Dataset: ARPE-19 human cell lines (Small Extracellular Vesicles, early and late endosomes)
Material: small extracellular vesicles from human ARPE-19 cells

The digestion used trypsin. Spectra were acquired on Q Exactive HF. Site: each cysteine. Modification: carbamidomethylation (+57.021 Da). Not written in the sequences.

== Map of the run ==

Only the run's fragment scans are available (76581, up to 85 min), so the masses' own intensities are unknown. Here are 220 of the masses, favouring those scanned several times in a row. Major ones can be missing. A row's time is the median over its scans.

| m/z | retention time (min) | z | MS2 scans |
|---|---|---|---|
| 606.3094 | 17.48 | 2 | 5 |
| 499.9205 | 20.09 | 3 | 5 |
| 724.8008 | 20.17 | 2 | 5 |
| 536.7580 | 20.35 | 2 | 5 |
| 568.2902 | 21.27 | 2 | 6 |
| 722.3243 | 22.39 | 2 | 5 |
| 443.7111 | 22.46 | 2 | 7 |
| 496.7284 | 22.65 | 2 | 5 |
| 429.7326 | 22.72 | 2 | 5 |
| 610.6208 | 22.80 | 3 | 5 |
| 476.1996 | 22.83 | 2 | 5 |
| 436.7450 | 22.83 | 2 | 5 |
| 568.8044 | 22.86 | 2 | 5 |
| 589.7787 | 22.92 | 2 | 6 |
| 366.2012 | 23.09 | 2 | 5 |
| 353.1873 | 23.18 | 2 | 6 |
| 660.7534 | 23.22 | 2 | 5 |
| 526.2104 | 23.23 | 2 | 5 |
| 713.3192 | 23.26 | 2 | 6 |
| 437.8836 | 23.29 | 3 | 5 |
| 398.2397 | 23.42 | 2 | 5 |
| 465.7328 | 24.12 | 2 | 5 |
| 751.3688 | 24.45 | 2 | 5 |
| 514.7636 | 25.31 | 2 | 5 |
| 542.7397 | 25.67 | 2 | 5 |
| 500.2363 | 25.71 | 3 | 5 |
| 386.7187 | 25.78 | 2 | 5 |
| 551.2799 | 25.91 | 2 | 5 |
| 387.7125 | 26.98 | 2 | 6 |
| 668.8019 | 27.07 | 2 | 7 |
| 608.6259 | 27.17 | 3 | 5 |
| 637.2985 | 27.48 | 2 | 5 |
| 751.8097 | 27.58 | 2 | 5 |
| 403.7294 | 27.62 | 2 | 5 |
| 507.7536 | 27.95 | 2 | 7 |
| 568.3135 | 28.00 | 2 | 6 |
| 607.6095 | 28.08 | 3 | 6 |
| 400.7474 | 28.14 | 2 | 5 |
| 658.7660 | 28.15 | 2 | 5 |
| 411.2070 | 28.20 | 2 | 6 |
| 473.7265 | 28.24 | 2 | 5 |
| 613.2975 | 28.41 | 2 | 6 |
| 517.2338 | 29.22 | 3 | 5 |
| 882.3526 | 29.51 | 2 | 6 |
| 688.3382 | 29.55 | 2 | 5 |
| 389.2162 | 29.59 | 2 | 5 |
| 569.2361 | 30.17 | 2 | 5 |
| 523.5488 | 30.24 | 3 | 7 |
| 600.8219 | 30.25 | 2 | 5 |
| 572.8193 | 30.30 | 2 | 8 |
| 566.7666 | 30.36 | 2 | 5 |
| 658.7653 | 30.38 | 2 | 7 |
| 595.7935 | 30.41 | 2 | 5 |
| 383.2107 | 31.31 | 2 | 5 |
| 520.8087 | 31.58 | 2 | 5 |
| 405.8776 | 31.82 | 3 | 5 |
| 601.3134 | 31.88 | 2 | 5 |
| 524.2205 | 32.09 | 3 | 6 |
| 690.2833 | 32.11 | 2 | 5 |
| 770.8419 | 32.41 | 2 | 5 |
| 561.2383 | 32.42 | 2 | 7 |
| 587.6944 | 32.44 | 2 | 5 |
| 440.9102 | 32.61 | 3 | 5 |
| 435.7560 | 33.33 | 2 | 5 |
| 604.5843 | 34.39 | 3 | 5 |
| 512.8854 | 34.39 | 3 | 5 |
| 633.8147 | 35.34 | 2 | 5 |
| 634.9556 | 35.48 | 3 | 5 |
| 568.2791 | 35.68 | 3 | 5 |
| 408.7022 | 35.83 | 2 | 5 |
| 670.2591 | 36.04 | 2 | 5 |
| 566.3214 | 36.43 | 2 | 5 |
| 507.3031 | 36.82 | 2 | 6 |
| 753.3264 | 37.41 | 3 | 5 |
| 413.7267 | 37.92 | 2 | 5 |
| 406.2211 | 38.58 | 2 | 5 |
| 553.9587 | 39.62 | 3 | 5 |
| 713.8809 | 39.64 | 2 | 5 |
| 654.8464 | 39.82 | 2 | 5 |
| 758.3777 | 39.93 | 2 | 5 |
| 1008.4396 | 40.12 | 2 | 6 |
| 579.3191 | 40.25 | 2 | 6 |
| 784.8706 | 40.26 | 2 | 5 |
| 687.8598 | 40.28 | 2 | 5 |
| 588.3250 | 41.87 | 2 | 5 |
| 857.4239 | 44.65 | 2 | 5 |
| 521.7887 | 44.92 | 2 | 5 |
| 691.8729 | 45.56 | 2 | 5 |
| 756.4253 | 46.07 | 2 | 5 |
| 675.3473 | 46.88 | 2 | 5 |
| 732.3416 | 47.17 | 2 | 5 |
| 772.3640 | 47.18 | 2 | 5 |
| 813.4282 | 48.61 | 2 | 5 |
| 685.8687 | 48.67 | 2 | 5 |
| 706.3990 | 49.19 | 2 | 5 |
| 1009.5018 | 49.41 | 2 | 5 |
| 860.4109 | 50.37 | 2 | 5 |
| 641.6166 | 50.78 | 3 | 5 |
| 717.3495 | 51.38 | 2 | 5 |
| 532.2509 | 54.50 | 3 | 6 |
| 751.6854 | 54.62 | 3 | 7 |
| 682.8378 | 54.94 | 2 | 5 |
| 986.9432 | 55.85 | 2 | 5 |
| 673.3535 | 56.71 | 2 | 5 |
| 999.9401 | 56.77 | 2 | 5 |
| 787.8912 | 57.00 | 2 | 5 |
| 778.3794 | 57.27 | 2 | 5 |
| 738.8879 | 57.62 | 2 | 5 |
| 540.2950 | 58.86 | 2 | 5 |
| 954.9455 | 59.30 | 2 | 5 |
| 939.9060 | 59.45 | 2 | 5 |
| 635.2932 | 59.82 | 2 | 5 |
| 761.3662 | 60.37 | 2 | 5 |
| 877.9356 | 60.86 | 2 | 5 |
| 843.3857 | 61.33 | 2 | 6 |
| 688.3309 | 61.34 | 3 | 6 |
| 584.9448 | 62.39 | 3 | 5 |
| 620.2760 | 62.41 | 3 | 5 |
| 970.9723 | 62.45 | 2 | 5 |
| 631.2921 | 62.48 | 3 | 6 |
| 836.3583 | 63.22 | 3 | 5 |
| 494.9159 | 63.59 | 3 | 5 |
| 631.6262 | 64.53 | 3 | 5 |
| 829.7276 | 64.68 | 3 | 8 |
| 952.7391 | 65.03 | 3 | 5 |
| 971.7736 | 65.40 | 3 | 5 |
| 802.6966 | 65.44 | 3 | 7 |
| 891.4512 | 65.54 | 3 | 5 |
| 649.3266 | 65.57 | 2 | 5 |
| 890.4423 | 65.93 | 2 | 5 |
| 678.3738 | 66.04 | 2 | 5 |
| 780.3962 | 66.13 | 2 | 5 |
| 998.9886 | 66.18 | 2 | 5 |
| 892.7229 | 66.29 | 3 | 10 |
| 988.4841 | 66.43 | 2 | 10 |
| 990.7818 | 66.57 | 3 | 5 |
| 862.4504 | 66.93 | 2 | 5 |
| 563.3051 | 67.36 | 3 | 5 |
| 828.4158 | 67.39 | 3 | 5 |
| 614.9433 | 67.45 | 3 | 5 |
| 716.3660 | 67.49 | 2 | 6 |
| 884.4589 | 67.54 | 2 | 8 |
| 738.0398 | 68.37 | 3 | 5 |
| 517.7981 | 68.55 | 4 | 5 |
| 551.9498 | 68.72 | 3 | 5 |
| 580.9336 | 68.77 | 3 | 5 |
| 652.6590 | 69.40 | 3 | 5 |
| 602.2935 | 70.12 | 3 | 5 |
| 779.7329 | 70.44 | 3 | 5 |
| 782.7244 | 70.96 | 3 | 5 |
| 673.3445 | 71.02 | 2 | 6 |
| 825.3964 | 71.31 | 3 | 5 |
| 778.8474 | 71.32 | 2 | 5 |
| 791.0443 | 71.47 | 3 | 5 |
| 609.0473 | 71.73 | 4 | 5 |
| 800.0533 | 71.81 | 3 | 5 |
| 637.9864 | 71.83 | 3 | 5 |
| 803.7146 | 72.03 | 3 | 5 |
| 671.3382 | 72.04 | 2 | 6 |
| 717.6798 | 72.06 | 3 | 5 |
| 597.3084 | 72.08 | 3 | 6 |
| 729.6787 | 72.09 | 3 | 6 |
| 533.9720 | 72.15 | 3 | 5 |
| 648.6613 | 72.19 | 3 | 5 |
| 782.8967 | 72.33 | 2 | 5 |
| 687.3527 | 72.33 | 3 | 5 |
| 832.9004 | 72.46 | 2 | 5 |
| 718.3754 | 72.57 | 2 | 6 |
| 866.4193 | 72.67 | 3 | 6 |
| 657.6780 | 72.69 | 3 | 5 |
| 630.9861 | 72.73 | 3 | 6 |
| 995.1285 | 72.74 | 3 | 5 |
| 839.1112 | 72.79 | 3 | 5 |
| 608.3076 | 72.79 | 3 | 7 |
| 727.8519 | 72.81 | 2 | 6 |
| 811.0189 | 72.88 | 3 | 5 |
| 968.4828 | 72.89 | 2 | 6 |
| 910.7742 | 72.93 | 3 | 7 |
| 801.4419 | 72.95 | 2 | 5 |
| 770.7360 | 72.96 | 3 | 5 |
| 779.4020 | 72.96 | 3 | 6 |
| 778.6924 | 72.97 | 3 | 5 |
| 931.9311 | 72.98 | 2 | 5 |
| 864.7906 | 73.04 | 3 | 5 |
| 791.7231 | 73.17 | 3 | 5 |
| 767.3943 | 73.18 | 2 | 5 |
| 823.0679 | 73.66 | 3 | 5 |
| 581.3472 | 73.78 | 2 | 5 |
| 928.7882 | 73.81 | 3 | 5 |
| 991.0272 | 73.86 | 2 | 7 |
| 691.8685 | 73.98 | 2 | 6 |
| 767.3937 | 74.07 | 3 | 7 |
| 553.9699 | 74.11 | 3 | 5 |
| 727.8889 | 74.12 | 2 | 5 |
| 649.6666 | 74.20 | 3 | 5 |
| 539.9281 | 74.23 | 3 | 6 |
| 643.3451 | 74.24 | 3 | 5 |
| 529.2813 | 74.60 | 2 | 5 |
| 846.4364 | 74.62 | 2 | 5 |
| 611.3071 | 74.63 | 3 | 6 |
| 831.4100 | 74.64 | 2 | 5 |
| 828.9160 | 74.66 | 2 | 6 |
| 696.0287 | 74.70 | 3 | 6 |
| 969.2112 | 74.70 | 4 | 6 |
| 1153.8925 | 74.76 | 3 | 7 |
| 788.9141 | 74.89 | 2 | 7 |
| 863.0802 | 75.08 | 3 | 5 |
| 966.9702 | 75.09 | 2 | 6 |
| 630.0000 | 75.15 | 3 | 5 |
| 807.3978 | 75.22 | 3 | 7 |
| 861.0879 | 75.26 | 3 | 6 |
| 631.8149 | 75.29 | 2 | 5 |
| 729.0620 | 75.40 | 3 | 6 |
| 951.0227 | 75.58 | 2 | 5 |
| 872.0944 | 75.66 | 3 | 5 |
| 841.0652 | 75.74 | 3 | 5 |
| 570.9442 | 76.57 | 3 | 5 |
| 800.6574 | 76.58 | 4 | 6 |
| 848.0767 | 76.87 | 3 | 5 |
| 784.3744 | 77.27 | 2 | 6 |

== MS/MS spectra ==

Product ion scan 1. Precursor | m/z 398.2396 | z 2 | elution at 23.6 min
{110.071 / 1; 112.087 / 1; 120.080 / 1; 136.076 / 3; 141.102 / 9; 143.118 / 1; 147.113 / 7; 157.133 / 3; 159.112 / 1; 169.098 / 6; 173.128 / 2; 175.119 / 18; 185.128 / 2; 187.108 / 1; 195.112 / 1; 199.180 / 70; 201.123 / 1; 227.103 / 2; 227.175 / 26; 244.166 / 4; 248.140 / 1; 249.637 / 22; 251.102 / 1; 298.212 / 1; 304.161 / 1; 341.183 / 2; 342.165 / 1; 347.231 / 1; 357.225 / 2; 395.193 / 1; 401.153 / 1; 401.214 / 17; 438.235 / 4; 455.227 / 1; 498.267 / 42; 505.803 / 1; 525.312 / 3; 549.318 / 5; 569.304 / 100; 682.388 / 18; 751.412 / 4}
Marked peaks:
175.12,y1
304.16,y2
401.21,y3
498.27,y4
249.64,y4++
569.30,y5
682.39,y6
227.18,b2
298.21,b3
199.18,a2
141.10,int(AP-CO)
157.13,int(IA-CO)
169.10,int(AP)
185.13,int(IA)
195.11,int(PP)
227.10,int(PE)
395.19,int(APPE)
112.09,imm R-NH3
Peptide: IIAPPER [very high]
Source protein: Actin, cytoplasmic 2 (ACTG1, P63261) (or a close relative)

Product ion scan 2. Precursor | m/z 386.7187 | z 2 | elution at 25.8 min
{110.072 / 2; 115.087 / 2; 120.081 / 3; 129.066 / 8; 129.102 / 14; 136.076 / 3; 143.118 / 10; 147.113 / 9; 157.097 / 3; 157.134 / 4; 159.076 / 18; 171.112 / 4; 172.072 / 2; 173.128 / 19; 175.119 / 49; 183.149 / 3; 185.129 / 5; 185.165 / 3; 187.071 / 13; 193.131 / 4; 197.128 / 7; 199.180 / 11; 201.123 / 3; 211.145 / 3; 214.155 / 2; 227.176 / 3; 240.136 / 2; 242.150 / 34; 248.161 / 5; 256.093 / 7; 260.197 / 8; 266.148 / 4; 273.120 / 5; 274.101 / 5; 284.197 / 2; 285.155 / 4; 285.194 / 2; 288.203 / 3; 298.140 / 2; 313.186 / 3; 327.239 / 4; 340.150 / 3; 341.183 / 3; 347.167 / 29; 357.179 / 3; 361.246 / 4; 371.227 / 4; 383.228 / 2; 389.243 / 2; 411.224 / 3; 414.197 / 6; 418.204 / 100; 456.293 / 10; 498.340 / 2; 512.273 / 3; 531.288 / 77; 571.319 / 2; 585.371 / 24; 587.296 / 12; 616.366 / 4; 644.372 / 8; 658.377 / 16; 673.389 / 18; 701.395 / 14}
Marked peaks:
175.12,y1
347.17,y3
418.20,y4
531.29,y5
266.15,y5++
644.37,y6
701.40,y7
129.07,b2
242.15,b3
273.12,y2-NH3
214.16,a3
143.12,int(GL-CO)
157.13,int(LA-CO)
171.11,int(GL)
185.13,int(LA)
199.18,int(LL-CO)
227.18,int(LL)
284.20,int(GLL)
357.18,int(LAGD)
Peptide: AGLLAGDR [very high]
Source protein: Na(+)/H(+) exchange regulatory cofactor NHE-RF1 (NHERF1, O14745)

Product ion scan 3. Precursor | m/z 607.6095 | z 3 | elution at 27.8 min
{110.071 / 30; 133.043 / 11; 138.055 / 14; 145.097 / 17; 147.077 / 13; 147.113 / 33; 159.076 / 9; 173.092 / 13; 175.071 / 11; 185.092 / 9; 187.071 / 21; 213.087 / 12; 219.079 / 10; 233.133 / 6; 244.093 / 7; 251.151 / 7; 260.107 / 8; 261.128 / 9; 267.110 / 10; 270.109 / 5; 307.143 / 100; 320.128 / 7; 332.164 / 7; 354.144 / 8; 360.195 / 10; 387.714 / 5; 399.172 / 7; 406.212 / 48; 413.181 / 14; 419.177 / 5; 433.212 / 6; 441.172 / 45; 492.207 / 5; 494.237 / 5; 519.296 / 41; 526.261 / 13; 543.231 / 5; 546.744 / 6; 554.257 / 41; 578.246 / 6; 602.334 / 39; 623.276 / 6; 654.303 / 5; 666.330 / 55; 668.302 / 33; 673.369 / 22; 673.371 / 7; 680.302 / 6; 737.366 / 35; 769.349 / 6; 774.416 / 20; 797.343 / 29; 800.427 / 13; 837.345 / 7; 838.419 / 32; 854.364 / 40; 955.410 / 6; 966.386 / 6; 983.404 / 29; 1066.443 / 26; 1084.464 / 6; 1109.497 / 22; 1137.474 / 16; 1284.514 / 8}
Marked peaks:
147.11,y1
307.14,y2
406.21,y3
519.30,y4
666.33,y5
737.37,y6
838.42,y7
175.07,b2
441.17,b4
554.26,b5
668.30,b6
797.34,b7
399.17,b7++
854.36,b8
983.40,b9
492.21,b9++
1084.46,b10
578.25,b11++
602.33,y5-CH4SO
673.37,y6-CH4SO
774.42,y7-CH4SO
419.18,b8-NH3++
966.39,b9-NH3
1066.44,b10-H2O
1137.47,b11-H2O
1284.51,b12-H2O
147.08,a2
413.18,a4
526.26,a5
769.35,a7
955.41,a9
145.10,int(TA-CO)
159.08,int(EG-CO)
173.09,int(TA)
187.07,int(EG)
219.08,int(AM[+15.9949])
233.13,int(M[+15.9949]L-CO)
244.09,int(NE)
251.15,int(HI)
260.11,int(VC)
261.13,int(M[+15.9949]L)
267.11,int(EH)
320.13,int(TAM[+15.9949])
332.16,int(AM[+15.9949]L)
360.20,int(M[+15.9949]LV)
433.21,int(TAM[+15.9949]L)
494.24,int(EHIN)
110.07,imm H
133.04,imm C(cam)
Peptide: SSEHINEGETAM[+15.9949]LVCK [very high]
Source protein: Basigin (BSG, P35613)

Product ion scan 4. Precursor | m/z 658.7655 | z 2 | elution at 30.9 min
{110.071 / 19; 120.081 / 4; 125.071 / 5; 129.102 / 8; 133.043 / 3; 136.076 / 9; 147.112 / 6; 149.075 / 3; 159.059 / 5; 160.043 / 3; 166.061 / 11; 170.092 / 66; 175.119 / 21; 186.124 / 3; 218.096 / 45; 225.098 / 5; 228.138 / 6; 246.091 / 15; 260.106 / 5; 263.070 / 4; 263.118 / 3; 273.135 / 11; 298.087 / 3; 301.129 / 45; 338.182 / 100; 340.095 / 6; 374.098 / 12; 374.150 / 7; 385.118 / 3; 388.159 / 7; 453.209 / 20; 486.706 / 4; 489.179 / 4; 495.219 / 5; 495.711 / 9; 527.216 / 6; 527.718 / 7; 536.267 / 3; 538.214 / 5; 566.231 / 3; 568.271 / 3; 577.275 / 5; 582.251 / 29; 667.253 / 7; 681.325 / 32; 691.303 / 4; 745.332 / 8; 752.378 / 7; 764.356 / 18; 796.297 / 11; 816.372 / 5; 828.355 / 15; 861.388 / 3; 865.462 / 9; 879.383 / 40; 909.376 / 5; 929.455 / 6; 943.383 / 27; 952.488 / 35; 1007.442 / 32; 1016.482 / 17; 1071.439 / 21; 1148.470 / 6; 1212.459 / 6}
Marked peaks:
175.12,y1
338.18,y2
453.21,y3
582.25,y4
681.33,y5
828.36,y6
943.38,y7
1071.44,y8
246.09,b2
374.15,b3
489.18,b4
764.36,y6-CH4SO
879.38,y7-CH4SO
1007.44,y8-CH4SO
527.22,y8-H2O++
218.10,a2
260.11,int(MQ)
263.07,int(DM[+15.9949])
136.08,imm Y
527.72,y8-H2O++ 13C
Peptide: NMQDM[+15.9949]VEDYR [very high]
Source protein: Keratin, type II cytoskeletal 1 (KRT1, P04264) (or a close relative), a common contaminant

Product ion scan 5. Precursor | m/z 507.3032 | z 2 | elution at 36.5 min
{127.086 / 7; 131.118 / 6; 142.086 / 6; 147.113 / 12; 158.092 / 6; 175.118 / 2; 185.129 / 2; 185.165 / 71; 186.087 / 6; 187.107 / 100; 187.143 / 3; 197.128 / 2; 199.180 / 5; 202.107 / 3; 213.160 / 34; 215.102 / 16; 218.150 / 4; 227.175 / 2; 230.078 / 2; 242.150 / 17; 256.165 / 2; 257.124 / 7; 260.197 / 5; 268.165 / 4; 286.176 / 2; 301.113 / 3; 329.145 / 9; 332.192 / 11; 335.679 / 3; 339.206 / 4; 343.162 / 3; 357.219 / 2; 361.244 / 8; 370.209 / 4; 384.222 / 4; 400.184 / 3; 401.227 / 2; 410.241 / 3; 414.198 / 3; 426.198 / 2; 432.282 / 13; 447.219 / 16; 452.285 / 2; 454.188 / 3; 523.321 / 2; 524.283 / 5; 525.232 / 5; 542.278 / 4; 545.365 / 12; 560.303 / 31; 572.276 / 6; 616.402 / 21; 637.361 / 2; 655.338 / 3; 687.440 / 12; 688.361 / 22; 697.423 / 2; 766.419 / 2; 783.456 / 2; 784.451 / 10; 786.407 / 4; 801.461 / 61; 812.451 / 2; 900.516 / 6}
Marked peaks:
147.11,y1
218.15,y2
332.19,y3
447.22,y4
560.30,y5
688.36,y6
401.23,y7++
900.52,y8
213.16,b2
335.68,y6-H2O++
185.17,a2
158.09,int(NA-CO)
186.09,int(NA)
230.08,int(DN)
242.15,int(LQ)
301.11,int(DNA)
343.16,int(IDN)
414.20,int(IDNA)
Peptide: LVLQIDNAK [very high]
Source protein: Keratin, type I cuticular Ha6 (KRT36, O76013) (or a close relative), a common contaminant

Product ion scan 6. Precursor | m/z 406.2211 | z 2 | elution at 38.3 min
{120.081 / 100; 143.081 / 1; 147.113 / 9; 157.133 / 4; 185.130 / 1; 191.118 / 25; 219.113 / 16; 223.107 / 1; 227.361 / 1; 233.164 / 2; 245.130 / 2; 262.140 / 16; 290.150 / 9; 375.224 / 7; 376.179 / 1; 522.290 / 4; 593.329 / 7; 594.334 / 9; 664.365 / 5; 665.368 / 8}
Marked peaks:
147.11,y1
262.14,y2
375.22,y3
522.29,y4
593.33,y5
664.37,y6
219.11,b2
290.15,b3
191.12,a2
143.08,int(AA)
120.08,imm F
Peptide: FAAFIDK [very high]
Source protein: Keratin, type II cuticular Hb3 (KRT83, P78385) (or a close relative), a common contaminant

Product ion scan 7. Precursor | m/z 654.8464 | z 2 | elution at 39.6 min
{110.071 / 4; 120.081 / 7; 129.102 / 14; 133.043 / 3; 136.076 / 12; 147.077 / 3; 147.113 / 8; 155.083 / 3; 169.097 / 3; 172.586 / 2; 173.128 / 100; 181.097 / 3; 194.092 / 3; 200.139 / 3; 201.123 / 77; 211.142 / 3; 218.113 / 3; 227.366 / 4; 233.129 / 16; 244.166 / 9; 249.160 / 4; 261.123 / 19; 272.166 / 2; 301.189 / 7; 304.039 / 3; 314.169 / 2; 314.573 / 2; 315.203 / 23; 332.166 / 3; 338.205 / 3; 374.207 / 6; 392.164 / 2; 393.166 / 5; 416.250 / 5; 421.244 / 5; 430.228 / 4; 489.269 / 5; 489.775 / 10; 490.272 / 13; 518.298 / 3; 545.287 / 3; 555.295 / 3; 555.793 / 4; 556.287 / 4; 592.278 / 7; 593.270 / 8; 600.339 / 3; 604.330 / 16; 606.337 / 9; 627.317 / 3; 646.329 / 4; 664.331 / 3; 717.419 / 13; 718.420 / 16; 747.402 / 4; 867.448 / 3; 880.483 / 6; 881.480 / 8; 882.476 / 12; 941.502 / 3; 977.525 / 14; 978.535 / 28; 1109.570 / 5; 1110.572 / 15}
Marked peaks:
147.11,y1
315.20,y3
416.25,y4
604.33,y6
717.42,y7
880.48,y8
977.53,y9
489.27,y9++
201.12,b2
332.17,b3
592.28,b5
129.10,y1-H2O
200.14,y2-H2O
173.13,a2
646.33,p-NH3++
169.10,int(PA)
233.13,int(PY-CO)
261.12,int(PY)
374.21,int(PYI)
392.16,int(MPY)
136.08,imm Y
Peptide: TVMPYISTTPAK [very high]
Source protein: Integrin beta-1 (ITGB1, P05556)

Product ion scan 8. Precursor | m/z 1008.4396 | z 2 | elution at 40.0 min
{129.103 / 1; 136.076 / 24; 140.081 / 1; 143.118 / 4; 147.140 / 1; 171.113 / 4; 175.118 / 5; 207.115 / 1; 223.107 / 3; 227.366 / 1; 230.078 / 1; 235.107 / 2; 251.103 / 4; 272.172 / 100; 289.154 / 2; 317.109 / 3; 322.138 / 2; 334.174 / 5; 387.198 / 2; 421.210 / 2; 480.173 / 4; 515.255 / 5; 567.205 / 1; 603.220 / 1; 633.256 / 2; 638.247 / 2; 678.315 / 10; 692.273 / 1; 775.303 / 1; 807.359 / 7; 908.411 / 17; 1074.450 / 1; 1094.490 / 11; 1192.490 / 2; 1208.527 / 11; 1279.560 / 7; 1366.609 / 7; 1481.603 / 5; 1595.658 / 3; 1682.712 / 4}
Marked peaks:
175.12,y1
272.17,y2
387.20,y3
515.26,y4
678.32,y5
807.36,y6
908.41,y7
1094.49,y8
1208.53,y9
1279.56,y10
1366.61,y11
1481.60,y12
1595.66,y13
1682.71,y14
171.11,b2
334.17,b3
421.21,b4
633.26,b6-NH3
1192.49,b11-NH3
143.12,a2
223.11,int(YS-CO)
230.08,int(ND)
235.11,int(AY)
251.10,int(YS)
317.11,int(SND)
322.14,int(AYS)
480.17,int(YSND)
136.08,imm Y
Peptide: VAYSNDSANWTEYQDPR [very high]
Source protein: Lactadherin (MFGE8, Q08431)

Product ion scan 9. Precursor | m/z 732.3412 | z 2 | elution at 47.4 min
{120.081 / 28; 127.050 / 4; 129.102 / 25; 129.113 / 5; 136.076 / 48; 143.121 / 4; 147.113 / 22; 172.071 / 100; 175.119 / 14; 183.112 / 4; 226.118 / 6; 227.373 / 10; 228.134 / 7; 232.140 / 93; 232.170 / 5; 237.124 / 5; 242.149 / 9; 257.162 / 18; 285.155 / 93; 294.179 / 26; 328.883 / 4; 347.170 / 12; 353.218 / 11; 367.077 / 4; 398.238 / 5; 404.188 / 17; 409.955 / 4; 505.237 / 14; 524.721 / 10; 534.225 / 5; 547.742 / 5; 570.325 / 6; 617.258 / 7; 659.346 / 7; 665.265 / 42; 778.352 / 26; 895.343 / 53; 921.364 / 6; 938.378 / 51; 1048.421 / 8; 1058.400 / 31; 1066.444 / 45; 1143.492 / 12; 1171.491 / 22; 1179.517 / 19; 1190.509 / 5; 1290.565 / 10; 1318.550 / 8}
Marked peaks:
175.12,y1
232.14,y2
347.17,y3
404.19,y4
505.24,y5
665.27,y6
778.35,y7
938.38,y8
1066.44,y9
1179.52,y10
172.07,b2
285.16,b3
398.24,b4
921.36,y8-NH3
1048.42,y9-H2O
524.72,y9-H2O++
257.16,a3
228.13,int(NL)
242.15,int(LQ)
129.11,imm R
Peptide: GNLLQCICTGN[+0.9840]GR [very high]
Source protein: Fibronectin (FN1, P02751)

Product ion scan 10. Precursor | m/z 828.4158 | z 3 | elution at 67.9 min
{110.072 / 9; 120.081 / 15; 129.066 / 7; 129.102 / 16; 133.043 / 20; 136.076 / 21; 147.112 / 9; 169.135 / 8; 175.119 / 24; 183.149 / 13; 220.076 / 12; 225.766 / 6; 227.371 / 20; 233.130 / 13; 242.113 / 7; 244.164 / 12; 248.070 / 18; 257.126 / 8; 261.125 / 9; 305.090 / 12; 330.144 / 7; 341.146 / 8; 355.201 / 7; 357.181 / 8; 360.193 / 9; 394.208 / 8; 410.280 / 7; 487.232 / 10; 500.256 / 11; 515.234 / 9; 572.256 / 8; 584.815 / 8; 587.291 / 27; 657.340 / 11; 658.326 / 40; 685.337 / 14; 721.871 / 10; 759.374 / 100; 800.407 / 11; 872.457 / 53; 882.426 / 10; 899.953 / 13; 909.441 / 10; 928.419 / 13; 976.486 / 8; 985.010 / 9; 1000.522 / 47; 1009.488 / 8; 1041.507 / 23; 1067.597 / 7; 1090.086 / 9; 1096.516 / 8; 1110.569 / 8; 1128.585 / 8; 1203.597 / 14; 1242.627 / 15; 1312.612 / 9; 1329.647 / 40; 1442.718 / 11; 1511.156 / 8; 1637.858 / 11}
Marked peaks:
175.12,y1
500.26,y4
587.29,y5
658.33,y6
759.37,y7
872.46,y8
1000.52,y9
1128.59,y10
1242.63,y11
1329.65,y12
1442.72,y13
721.87,y13++
899.95,y17++
985.01,y19++
1090.09,y21++
248.07,b2
305.09,b3
515.23,b5
572.26,b6
685.34,b7
928.42,b10
1041.51,b11
1110.57,y10-H2O
1312.61,y12-NH3
976.49,y19-NH3++
133.04,a1
220.08,a2
487.23,a5
657.34,a7
242.11,int(SGP)
257.13,int(QQ)
330.14,int(SNQ)
355.20,int(SGPL)
110.07,imm H
Peptide: CSGPLGIEGGIISNQQITASSTHR [very high]
Source protein: EGF-like repeat and discoidin I-like domain-containing protein 3 (EDIL3, O43854)

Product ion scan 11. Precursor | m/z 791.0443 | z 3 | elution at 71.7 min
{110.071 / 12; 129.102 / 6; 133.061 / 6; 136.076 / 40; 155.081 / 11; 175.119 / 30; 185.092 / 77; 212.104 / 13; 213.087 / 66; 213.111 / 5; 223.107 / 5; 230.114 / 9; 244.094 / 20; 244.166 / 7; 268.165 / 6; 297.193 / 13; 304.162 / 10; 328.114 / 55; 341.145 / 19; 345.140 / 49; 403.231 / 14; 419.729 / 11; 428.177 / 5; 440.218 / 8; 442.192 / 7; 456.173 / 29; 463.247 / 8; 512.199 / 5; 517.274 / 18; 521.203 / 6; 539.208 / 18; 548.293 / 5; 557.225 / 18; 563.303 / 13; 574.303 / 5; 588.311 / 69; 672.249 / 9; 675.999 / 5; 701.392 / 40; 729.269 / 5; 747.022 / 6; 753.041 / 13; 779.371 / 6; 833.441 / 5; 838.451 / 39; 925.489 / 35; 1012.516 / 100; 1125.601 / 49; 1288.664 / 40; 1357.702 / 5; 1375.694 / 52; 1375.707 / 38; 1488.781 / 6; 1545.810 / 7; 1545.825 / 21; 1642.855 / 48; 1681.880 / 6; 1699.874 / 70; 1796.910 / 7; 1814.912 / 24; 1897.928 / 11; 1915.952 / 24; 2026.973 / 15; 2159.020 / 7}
Marked peaks:
175.12,y1
304.16,y2
403.23,y3
517.27,y4
588.31,y5
701.39,y6
838.45,y7
419.73,y7++
925.49,y8
463.25,y8++
1012.52,y9
1125.60,y10
563.30,y10++
1288.66,y11
1375.69,y12
1488.78,y13
1545.81,y14
1642.86,y15
1699.87,y16
1814.91,y17
1915.95,y18
2159.02,y20
213.09,b2
328.11,b3
456.17,b4
557.23,b5
672.25,b6
729.27,b7
1681.88,y16-H2O
1897.93,y18-H2O
2026.97,y19-NH3
539.21,b5-H2O
185.09,a2
428.18,a4
155.08,int(GP)
212.10,int(GPG)
230.11,int(QT)
244.09,int(DQ)
268.17,int(PGL)
341.15,int(PDQ)
345.14,int(DQT)
442.19,int(PDQT)
110.07,imm H
136.08,imm Y
Peptide: DPDQTDGPGLSYLSSHIANVER [very high]
Source protein: Gelsolin (GSN, Q3SX14, Bos taurus), a common contaminant

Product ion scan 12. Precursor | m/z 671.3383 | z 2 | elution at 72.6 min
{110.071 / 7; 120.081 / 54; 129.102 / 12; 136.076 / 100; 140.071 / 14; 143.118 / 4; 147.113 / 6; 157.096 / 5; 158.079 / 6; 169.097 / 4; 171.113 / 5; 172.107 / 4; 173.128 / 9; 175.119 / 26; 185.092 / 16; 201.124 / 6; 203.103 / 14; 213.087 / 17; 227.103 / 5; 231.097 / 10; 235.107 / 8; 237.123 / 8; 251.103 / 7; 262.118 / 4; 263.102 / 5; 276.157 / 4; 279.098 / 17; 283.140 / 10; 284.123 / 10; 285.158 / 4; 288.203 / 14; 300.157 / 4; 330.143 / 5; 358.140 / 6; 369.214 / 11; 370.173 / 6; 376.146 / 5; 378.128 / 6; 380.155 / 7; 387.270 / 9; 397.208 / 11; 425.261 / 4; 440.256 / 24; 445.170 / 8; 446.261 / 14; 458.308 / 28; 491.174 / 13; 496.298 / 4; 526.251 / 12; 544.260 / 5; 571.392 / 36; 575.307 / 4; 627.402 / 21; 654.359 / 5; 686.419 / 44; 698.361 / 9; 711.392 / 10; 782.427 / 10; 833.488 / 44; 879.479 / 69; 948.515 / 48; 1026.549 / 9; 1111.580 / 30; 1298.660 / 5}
Marked peaks:
175.12,y1
288.20,y2
387.27,y3
458.31,y4
571.39,y5
686.42,y6
833.49,y7
948.52,y8
1111.58,y9
231.10,b2
213.09,b2-H2O
376.15,b3-H2O
491.17,b4-H2O
203.10,a2
143.12,int(AV-CO)
171.11,int(AV)
235.11,int(DF-CO)
251.10,int(YD-CO)
263.10,int(DF)
279.10,int(YD)
300.16,int(DIA)
378.13,int(DFD)
120.08,imm F
136.08,imm Y
Peptide: ETYDFDIAVLR [very high]
Source protein: Coagulation factor X (F10, P00742)
Looks chimeric with: VGLNFSPGQSFPASQAHLR, charge 3, m/z 671.68; its peaks: b2 157.10, y3 425.26, y4 496.30, y6 711.39, y7 782.43, y8 879.48, y9 1026.55, y12 1298.66

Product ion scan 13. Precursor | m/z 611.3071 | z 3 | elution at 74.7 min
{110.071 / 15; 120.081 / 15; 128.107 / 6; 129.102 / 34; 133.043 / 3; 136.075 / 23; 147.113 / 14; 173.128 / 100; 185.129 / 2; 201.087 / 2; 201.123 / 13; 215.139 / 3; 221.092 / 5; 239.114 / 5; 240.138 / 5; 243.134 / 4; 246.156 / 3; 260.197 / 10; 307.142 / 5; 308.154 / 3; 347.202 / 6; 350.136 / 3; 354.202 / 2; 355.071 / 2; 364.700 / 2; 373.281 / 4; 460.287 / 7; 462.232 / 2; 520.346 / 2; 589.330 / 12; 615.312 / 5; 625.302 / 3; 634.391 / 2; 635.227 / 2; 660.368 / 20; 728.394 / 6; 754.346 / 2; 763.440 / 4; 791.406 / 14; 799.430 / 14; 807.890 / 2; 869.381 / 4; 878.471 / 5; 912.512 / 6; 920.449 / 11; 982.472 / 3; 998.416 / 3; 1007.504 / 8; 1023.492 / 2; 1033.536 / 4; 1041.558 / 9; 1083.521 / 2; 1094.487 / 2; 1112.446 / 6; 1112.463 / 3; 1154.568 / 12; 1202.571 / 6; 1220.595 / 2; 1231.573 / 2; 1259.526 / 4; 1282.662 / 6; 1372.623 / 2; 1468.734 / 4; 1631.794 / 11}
Marked peaks:
147.11,y1
260.20,y2
373.28,y3
520.35,y4
634.39,y5
763.44,y6
1007.50,y8
1154.57,y9
1282.66,y10
1468.73,y12
1631.79,y13
201.12,b2
129.10,y1-H2O
807.89,y13-NH3++
173.13,a2
221.09,int(YG)
350.14,int(YGE)
462.23,int(GEKF)
120.08,imm F
136.08,imm Y
Peptide: SIYGEKFEDENFILK [very high]
Source protein: Peptidyl-prolyl cis-trans isomerase A (PPIA, P62937)

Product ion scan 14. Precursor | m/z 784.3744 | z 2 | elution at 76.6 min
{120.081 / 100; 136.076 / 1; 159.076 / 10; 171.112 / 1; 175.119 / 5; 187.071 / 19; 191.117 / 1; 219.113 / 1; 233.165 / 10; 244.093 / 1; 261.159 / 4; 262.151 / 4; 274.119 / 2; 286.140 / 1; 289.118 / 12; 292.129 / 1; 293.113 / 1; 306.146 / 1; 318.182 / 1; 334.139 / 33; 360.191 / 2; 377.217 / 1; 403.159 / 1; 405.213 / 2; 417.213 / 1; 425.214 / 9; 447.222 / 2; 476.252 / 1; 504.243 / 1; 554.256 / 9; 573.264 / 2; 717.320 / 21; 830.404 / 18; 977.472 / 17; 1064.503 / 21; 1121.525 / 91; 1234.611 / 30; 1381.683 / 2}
Marked peaks:
175.12,y1
262.15,y2
425.21,y3
554.26,y4
717.32,y5
830.40,y6
977.47,y7
1064.50,y8
1121.53,y9
1234.61,y10
1381.68,y11
187.07,b2
334.14,b3
447.22,b4
504.24,b5
573.26,b6-H2O
159.08,a2
306.15,a3
476.25,a5
171.11,int(LG)
191.12,int(AF-CO)
219.11,int(AF)
233.17,int(FL-CO)
261.16,int(FL)
274.12,int(GSF-H2O)
292.13,int(GSF)
293.11,int(YE)
318.18,int(FLG)
405.21,int(FLGS)
120.08,imm F
136.08,imm Y
Peptide: DAFLGSFLYEYSR [very high]
Source protein: Albumin (ALB, P02769, Bos taurus), a common contaminant

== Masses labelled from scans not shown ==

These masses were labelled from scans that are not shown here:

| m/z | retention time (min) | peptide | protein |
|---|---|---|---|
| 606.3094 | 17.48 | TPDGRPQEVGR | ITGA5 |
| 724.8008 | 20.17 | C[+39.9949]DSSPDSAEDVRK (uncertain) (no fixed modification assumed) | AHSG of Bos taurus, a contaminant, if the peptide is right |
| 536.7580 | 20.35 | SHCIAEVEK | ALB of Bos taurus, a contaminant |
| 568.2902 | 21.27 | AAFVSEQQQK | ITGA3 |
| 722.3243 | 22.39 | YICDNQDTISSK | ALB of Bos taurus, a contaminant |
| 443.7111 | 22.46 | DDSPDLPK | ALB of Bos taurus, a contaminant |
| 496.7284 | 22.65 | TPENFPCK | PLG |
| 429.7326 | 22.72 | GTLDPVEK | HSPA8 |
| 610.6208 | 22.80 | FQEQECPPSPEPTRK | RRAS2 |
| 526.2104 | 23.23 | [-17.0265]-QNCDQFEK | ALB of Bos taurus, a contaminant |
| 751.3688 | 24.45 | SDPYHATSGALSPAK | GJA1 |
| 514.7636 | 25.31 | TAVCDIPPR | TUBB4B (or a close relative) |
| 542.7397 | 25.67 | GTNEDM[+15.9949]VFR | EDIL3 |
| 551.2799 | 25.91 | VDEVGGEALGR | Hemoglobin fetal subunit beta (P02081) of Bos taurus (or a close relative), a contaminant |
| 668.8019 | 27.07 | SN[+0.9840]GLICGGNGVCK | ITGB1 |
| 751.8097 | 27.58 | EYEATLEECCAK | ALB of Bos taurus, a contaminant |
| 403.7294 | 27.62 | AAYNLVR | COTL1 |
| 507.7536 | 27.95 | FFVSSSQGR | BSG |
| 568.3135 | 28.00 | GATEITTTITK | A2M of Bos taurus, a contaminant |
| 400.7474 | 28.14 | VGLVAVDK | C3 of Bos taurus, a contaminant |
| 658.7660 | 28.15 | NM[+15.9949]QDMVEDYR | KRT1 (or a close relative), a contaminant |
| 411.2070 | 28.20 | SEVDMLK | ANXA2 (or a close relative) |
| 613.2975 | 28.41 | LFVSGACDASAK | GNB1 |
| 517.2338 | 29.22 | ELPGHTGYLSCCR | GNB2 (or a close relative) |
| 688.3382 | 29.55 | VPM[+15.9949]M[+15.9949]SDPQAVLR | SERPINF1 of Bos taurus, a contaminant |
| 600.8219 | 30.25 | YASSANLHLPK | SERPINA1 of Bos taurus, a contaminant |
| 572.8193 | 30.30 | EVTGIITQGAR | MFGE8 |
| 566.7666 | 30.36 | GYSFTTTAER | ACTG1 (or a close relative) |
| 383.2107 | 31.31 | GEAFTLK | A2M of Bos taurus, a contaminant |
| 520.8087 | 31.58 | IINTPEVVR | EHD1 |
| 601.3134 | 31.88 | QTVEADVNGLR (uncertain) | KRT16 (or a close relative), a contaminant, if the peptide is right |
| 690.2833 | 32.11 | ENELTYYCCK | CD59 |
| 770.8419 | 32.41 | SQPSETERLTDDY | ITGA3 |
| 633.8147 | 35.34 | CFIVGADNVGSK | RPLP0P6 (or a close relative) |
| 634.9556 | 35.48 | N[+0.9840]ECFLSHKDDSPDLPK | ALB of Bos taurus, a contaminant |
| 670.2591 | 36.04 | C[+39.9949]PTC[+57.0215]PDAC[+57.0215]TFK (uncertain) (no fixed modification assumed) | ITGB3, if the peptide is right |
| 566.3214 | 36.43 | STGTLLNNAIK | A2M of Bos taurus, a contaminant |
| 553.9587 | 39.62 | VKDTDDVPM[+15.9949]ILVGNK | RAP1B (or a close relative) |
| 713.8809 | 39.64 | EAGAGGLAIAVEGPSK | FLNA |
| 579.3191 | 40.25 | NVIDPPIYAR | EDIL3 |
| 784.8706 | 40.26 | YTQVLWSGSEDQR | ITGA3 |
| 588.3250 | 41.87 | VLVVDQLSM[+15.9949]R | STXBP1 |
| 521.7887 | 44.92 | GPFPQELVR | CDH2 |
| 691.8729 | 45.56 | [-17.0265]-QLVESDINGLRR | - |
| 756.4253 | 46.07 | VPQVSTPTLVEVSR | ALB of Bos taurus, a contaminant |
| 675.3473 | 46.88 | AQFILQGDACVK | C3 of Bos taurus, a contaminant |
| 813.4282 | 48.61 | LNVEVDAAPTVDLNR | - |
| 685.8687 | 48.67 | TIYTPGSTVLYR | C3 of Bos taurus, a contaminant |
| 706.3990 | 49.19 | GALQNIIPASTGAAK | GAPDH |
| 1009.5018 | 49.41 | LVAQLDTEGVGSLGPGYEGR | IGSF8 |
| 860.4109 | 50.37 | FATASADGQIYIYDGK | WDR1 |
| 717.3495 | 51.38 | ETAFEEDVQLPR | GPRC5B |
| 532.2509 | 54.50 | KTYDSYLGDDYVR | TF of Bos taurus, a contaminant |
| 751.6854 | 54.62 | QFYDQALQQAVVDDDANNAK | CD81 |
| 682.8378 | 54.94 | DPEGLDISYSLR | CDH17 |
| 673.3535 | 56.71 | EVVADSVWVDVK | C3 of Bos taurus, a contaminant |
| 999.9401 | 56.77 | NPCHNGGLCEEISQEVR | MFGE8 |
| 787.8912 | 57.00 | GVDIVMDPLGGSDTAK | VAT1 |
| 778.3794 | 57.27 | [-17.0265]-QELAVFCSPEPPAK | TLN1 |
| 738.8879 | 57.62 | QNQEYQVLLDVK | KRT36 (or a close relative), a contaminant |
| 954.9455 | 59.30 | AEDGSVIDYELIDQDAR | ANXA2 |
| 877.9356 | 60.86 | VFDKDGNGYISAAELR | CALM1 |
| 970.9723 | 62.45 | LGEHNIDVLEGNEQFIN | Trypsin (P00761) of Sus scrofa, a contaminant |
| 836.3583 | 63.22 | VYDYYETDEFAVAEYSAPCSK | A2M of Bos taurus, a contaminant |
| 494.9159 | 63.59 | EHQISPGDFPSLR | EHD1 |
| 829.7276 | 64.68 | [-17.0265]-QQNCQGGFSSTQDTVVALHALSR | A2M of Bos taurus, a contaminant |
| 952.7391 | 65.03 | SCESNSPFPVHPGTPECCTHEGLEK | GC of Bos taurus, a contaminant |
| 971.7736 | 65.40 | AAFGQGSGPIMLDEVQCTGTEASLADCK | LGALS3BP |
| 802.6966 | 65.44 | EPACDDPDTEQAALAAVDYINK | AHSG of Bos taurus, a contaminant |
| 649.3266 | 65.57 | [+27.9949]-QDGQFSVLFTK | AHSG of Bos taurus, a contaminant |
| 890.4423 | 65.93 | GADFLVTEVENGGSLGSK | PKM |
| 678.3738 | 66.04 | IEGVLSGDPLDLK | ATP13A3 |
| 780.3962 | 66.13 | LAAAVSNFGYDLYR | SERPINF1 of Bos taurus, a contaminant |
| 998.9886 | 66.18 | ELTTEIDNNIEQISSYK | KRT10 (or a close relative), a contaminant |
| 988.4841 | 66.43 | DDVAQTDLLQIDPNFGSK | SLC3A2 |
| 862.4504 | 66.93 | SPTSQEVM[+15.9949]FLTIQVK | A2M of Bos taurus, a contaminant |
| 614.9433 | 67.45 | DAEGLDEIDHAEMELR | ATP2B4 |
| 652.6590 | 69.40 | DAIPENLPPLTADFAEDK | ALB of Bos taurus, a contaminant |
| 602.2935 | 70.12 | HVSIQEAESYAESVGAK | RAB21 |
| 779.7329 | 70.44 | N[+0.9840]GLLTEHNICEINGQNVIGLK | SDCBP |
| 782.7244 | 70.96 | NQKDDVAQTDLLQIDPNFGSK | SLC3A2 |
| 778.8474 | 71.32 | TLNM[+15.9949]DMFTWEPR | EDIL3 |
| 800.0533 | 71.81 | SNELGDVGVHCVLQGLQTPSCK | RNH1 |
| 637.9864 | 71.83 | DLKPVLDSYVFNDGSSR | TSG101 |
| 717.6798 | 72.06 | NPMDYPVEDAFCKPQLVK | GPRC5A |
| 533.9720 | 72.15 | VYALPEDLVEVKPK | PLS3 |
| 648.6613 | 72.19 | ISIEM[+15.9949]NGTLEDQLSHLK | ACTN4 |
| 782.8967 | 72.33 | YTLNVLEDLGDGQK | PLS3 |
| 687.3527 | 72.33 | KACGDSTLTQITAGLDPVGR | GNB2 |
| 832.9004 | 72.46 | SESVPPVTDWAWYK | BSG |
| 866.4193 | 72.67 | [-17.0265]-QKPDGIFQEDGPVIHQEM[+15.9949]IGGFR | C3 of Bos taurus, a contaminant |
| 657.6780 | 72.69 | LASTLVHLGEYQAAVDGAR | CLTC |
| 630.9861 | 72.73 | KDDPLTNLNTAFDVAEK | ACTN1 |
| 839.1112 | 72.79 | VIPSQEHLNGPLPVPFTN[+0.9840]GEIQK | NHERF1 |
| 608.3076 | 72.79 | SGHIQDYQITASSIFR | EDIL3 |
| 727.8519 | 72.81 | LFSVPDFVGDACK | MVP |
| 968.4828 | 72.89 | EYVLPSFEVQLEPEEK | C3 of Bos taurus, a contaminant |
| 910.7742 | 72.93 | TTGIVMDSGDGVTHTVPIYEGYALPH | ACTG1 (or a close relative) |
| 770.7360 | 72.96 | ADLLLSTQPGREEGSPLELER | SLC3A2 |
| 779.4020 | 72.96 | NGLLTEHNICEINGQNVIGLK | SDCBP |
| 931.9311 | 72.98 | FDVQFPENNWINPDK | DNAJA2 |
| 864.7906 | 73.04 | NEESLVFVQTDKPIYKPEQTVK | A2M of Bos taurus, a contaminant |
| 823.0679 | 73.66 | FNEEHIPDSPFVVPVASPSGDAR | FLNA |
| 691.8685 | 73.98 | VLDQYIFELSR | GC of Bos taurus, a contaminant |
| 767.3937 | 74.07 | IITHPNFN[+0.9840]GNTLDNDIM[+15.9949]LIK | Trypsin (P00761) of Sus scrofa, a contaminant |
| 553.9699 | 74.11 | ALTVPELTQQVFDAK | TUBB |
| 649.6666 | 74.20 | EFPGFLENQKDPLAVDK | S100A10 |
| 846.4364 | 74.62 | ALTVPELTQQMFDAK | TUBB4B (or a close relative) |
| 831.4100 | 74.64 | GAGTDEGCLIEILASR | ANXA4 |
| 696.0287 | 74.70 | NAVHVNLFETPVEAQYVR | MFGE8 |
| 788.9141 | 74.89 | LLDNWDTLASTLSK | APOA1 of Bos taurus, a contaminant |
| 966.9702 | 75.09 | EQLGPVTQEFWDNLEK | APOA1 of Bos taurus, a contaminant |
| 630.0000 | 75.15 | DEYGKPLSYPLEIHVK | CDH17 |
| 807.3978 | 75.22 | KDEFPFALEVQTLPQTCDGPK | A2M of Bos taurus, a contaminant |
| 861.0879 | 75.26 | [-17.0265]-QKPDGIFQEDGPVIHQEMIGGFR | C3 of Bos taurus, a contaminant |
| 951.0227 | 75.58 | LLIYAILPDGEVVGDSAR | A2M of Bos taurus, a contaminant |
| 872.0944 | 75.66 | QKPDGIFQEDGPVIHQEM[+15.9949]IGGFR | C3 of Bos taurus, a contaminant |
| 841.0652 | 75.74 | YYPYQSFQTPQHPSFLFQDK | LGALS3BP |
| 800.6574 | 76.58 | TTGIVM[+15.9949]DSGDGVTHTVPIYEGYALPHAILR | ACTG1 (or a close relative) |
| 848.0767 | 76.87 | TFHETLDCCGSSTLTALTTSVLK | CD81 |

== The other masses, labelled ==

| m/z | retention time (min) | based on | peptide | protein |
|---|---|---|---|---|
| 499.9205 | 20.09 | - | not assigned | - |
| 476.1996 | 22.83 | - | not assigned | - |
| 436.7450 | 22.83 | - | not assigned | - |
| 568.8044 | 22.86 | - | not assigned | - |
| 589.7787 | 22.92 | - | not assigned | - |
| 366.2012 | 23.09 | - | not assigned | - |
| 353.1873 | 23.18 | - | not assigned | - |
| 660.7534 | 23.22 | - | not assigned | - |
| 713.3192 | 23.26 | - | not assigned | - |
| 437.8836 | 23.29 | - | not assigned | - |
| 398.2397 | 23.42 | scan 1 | IIAPPER | ACTG1 (or a close relative) |
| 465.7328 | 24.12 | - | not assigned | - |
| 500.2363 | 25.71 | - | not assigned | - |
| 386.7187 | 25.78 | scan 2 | AGLLAGDR | NHERF1 |
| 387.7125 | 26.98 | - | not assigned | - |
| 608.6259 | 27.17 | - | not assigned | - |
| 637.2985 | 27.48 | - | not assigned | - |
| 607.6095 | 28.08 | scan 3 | SSEHINEGETAM[+15.9949]LVCK | BSG |
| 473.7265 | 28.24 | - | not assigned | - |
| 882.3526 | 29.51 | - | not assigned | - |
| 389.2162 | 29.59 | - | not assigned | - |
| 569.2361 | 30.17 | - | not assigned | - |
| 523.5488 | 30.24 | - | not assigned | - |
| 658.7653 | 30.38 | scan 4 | NMQDM[+15.9949]VEDYR | KRT1 (or a close relative), a contaminant |
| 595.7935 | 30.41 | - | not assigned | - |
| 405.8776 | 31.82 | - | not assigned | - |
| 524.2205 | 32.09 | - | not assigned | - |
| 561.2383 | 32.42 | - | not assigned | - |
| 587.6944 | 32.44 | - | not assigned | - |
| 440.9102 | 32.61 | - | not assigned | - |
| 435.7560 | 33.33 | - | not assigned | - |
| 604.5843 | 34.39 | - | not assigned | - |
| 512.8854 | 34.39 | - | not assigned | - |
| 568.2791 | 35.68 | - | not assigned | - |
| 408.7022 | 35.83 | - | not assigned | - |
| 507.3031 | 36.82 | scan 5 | LVLQIDNAK | KRT36 (or a close relative), a contaminant |
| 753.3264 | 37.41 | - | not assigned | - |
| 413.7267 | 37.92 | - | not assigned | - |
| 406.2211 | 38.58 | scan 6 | FAAFIDK | KRT83 (or a close relative), a contaminant |
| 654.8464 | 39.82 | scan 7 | TVMPYISTTPAK | ITGB1 |
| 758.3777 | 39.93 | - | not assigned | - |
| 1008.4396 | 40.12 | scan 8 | VAYSNDSANWTEYQDPR | MFGE8 |
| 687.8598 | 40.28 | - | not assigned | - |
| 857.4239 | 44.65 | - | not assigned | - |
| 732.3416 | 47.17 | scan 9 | GNLLQCICTGN[+0.9840]GR | FN1 |
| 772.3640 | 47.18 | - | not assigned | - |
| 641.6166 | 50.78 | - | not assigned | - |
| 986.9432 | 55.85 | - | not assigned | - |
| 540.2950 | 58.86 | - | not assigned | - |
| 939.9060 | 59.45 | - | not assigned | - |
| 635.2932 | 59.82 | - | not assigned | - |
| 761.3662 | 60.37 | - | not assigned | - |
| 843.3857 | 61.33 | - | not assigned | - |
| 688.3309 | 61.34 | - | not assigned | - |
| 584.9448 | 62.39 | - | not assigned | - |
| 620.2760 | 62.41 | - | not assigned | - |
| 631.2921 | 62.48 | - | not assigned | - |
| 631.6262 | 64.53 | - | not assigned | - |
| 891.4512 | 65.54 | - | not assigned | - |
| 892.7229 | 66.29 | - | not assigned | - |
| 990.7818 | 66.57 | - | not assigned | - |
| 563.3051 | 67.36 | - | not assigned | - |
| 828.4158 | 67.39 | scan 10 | CSGPLGIEGGIISNQQITASSTHR | EDIL3 |
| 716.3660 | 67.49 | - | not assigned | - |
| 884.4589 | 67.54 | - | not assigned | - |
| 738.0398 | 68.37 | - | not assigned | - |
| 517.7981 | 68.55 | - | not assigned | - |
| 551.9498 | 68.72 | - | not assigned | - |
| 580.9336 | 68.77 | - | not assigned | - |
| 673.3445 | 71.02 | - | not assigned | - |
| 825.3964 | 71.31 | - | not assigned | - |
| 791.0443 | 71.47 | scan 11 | DPDQTDGPGLSYLSSHIANVER | GSN of Bos taurus, a contaminant |
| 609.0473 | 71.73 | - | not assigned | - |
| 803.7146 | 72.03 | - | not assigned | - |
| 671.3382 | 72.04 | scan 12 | ETYDFDIAVLR | F10 |
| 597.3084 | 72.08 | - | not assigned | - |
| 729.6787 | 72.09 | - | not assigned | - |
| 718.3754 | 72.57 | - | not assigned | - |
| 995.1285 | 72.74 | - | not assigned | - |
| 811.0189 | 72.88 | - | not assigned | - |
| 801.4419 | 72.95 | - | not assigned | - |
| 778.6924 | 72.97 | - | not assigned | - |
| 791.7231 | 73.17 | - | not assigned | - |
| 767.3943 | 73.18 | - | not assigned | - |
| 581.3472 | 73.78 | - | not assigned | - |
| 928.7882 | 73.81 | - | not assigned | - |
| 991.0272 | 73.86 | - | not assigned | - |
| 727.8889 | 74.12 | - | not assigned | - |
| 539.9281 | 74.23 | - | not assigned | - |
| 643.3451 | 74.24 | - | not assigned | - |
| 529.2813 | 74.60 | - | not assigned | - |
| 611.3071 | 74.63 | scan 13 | SIYGEKFEDENFILK | PPIA |
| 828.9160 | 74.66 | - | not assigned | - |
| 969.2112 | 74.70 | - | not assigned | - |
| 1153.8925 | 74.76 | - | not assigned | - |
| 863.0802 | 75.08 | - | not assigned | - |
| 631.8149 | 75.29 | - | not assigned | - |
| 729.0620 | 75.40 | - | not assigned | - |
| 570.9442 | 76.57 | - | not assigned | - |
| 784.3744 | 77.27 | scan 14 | DAFLGSFLYEYSR | ALB of Bos taurus, a contaminant |

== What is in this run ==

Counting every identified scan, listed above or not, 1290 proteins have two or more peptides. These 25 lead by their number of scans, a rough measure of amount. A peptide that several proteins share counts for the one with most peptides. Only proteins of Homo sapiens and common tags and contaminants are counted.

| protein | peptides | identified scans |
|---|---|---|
| Albumin (ALB, P02769, Bos taurus), a common contaminant | 155 | 732 |
| Alpha-2-macroglobulin (A2M, Q7SIH1, Bos taurus), a common contaminant | 131 | 463 |
| Complement C3 (C3, Q2UVX4, Bos taurus), a common contaminant | 108 | 287 |
| Serotransferrin (TF, Q29443, Bos taurus), a common contaminant | 79 | 231 |
| Actin, cytoplasmic 2 (ACTG1, P63261) | 53 | 220 |
| Alpha-actinin-4 (ACTN4, O43707) | 62 | 172 |
| Alpha-1-antiproteinase (SERPINA1, P34955, Bos taurus), a common contaminant | 53 | 171 |
| Filamin-A (FLNA, P21333) | 103 | 169 |
| Alpha-2-HS-glycoprotein (AHSG, P12763, Bos taurus), a common contaminant | 39 | 162 |
| Heat shock cognate 71 kDa protein (HSPA8, P11142) | 44 | 153 |
| Annexin A2 (ANXA2, P07355) | 38 | 148 |
| Integrin beta-1 (ITGB1, P05556) | 50 | 133 |
| EGF-like repeat and discoidin I-like domain-containing protein 3 (EDIL3, O43854) | 30 | 129 |
| Talin-1 (TLN1, Q9Y490) | 88 | 127 |
| Myosin-9 (MYH9, P35579) | 86 | 126 |
| Keratin, type II cytoskeletal 1 (KRT1, P04264), a common contaminant | 38 | 122 |
| Integrin alpha-3 (ITGA3, P26006) | 42 | 120 |
| Sodium/potassium-transporting ATPase subunit alpha-1 (ATP1A1, P05023) | 51 | 119 |
| Galectin-3-binding protein (LGALS3BP, Q08380) | 36 | 117 |
| Lactadherin (MFGE8, Q08431) | 31 | 115 |
| Prolow-density lipoprotein receptor-related protein 1 (LRP1, Q07954) | 86 | 113 |
| Hemoglobin fetal subunit beta (P02081, Bos taurus), a common contaminant | 22 | 100 |
| Syntenin-1 (SDCBP, O00560) | 27 | 93 |
| Programmed cell death 6-interacting protein (PDCD6IP, Q8WUM4) | 54 | 91 |
| Prothrombin (F2, P00735, Bos taurus), a common contaminant | 29 | 87 |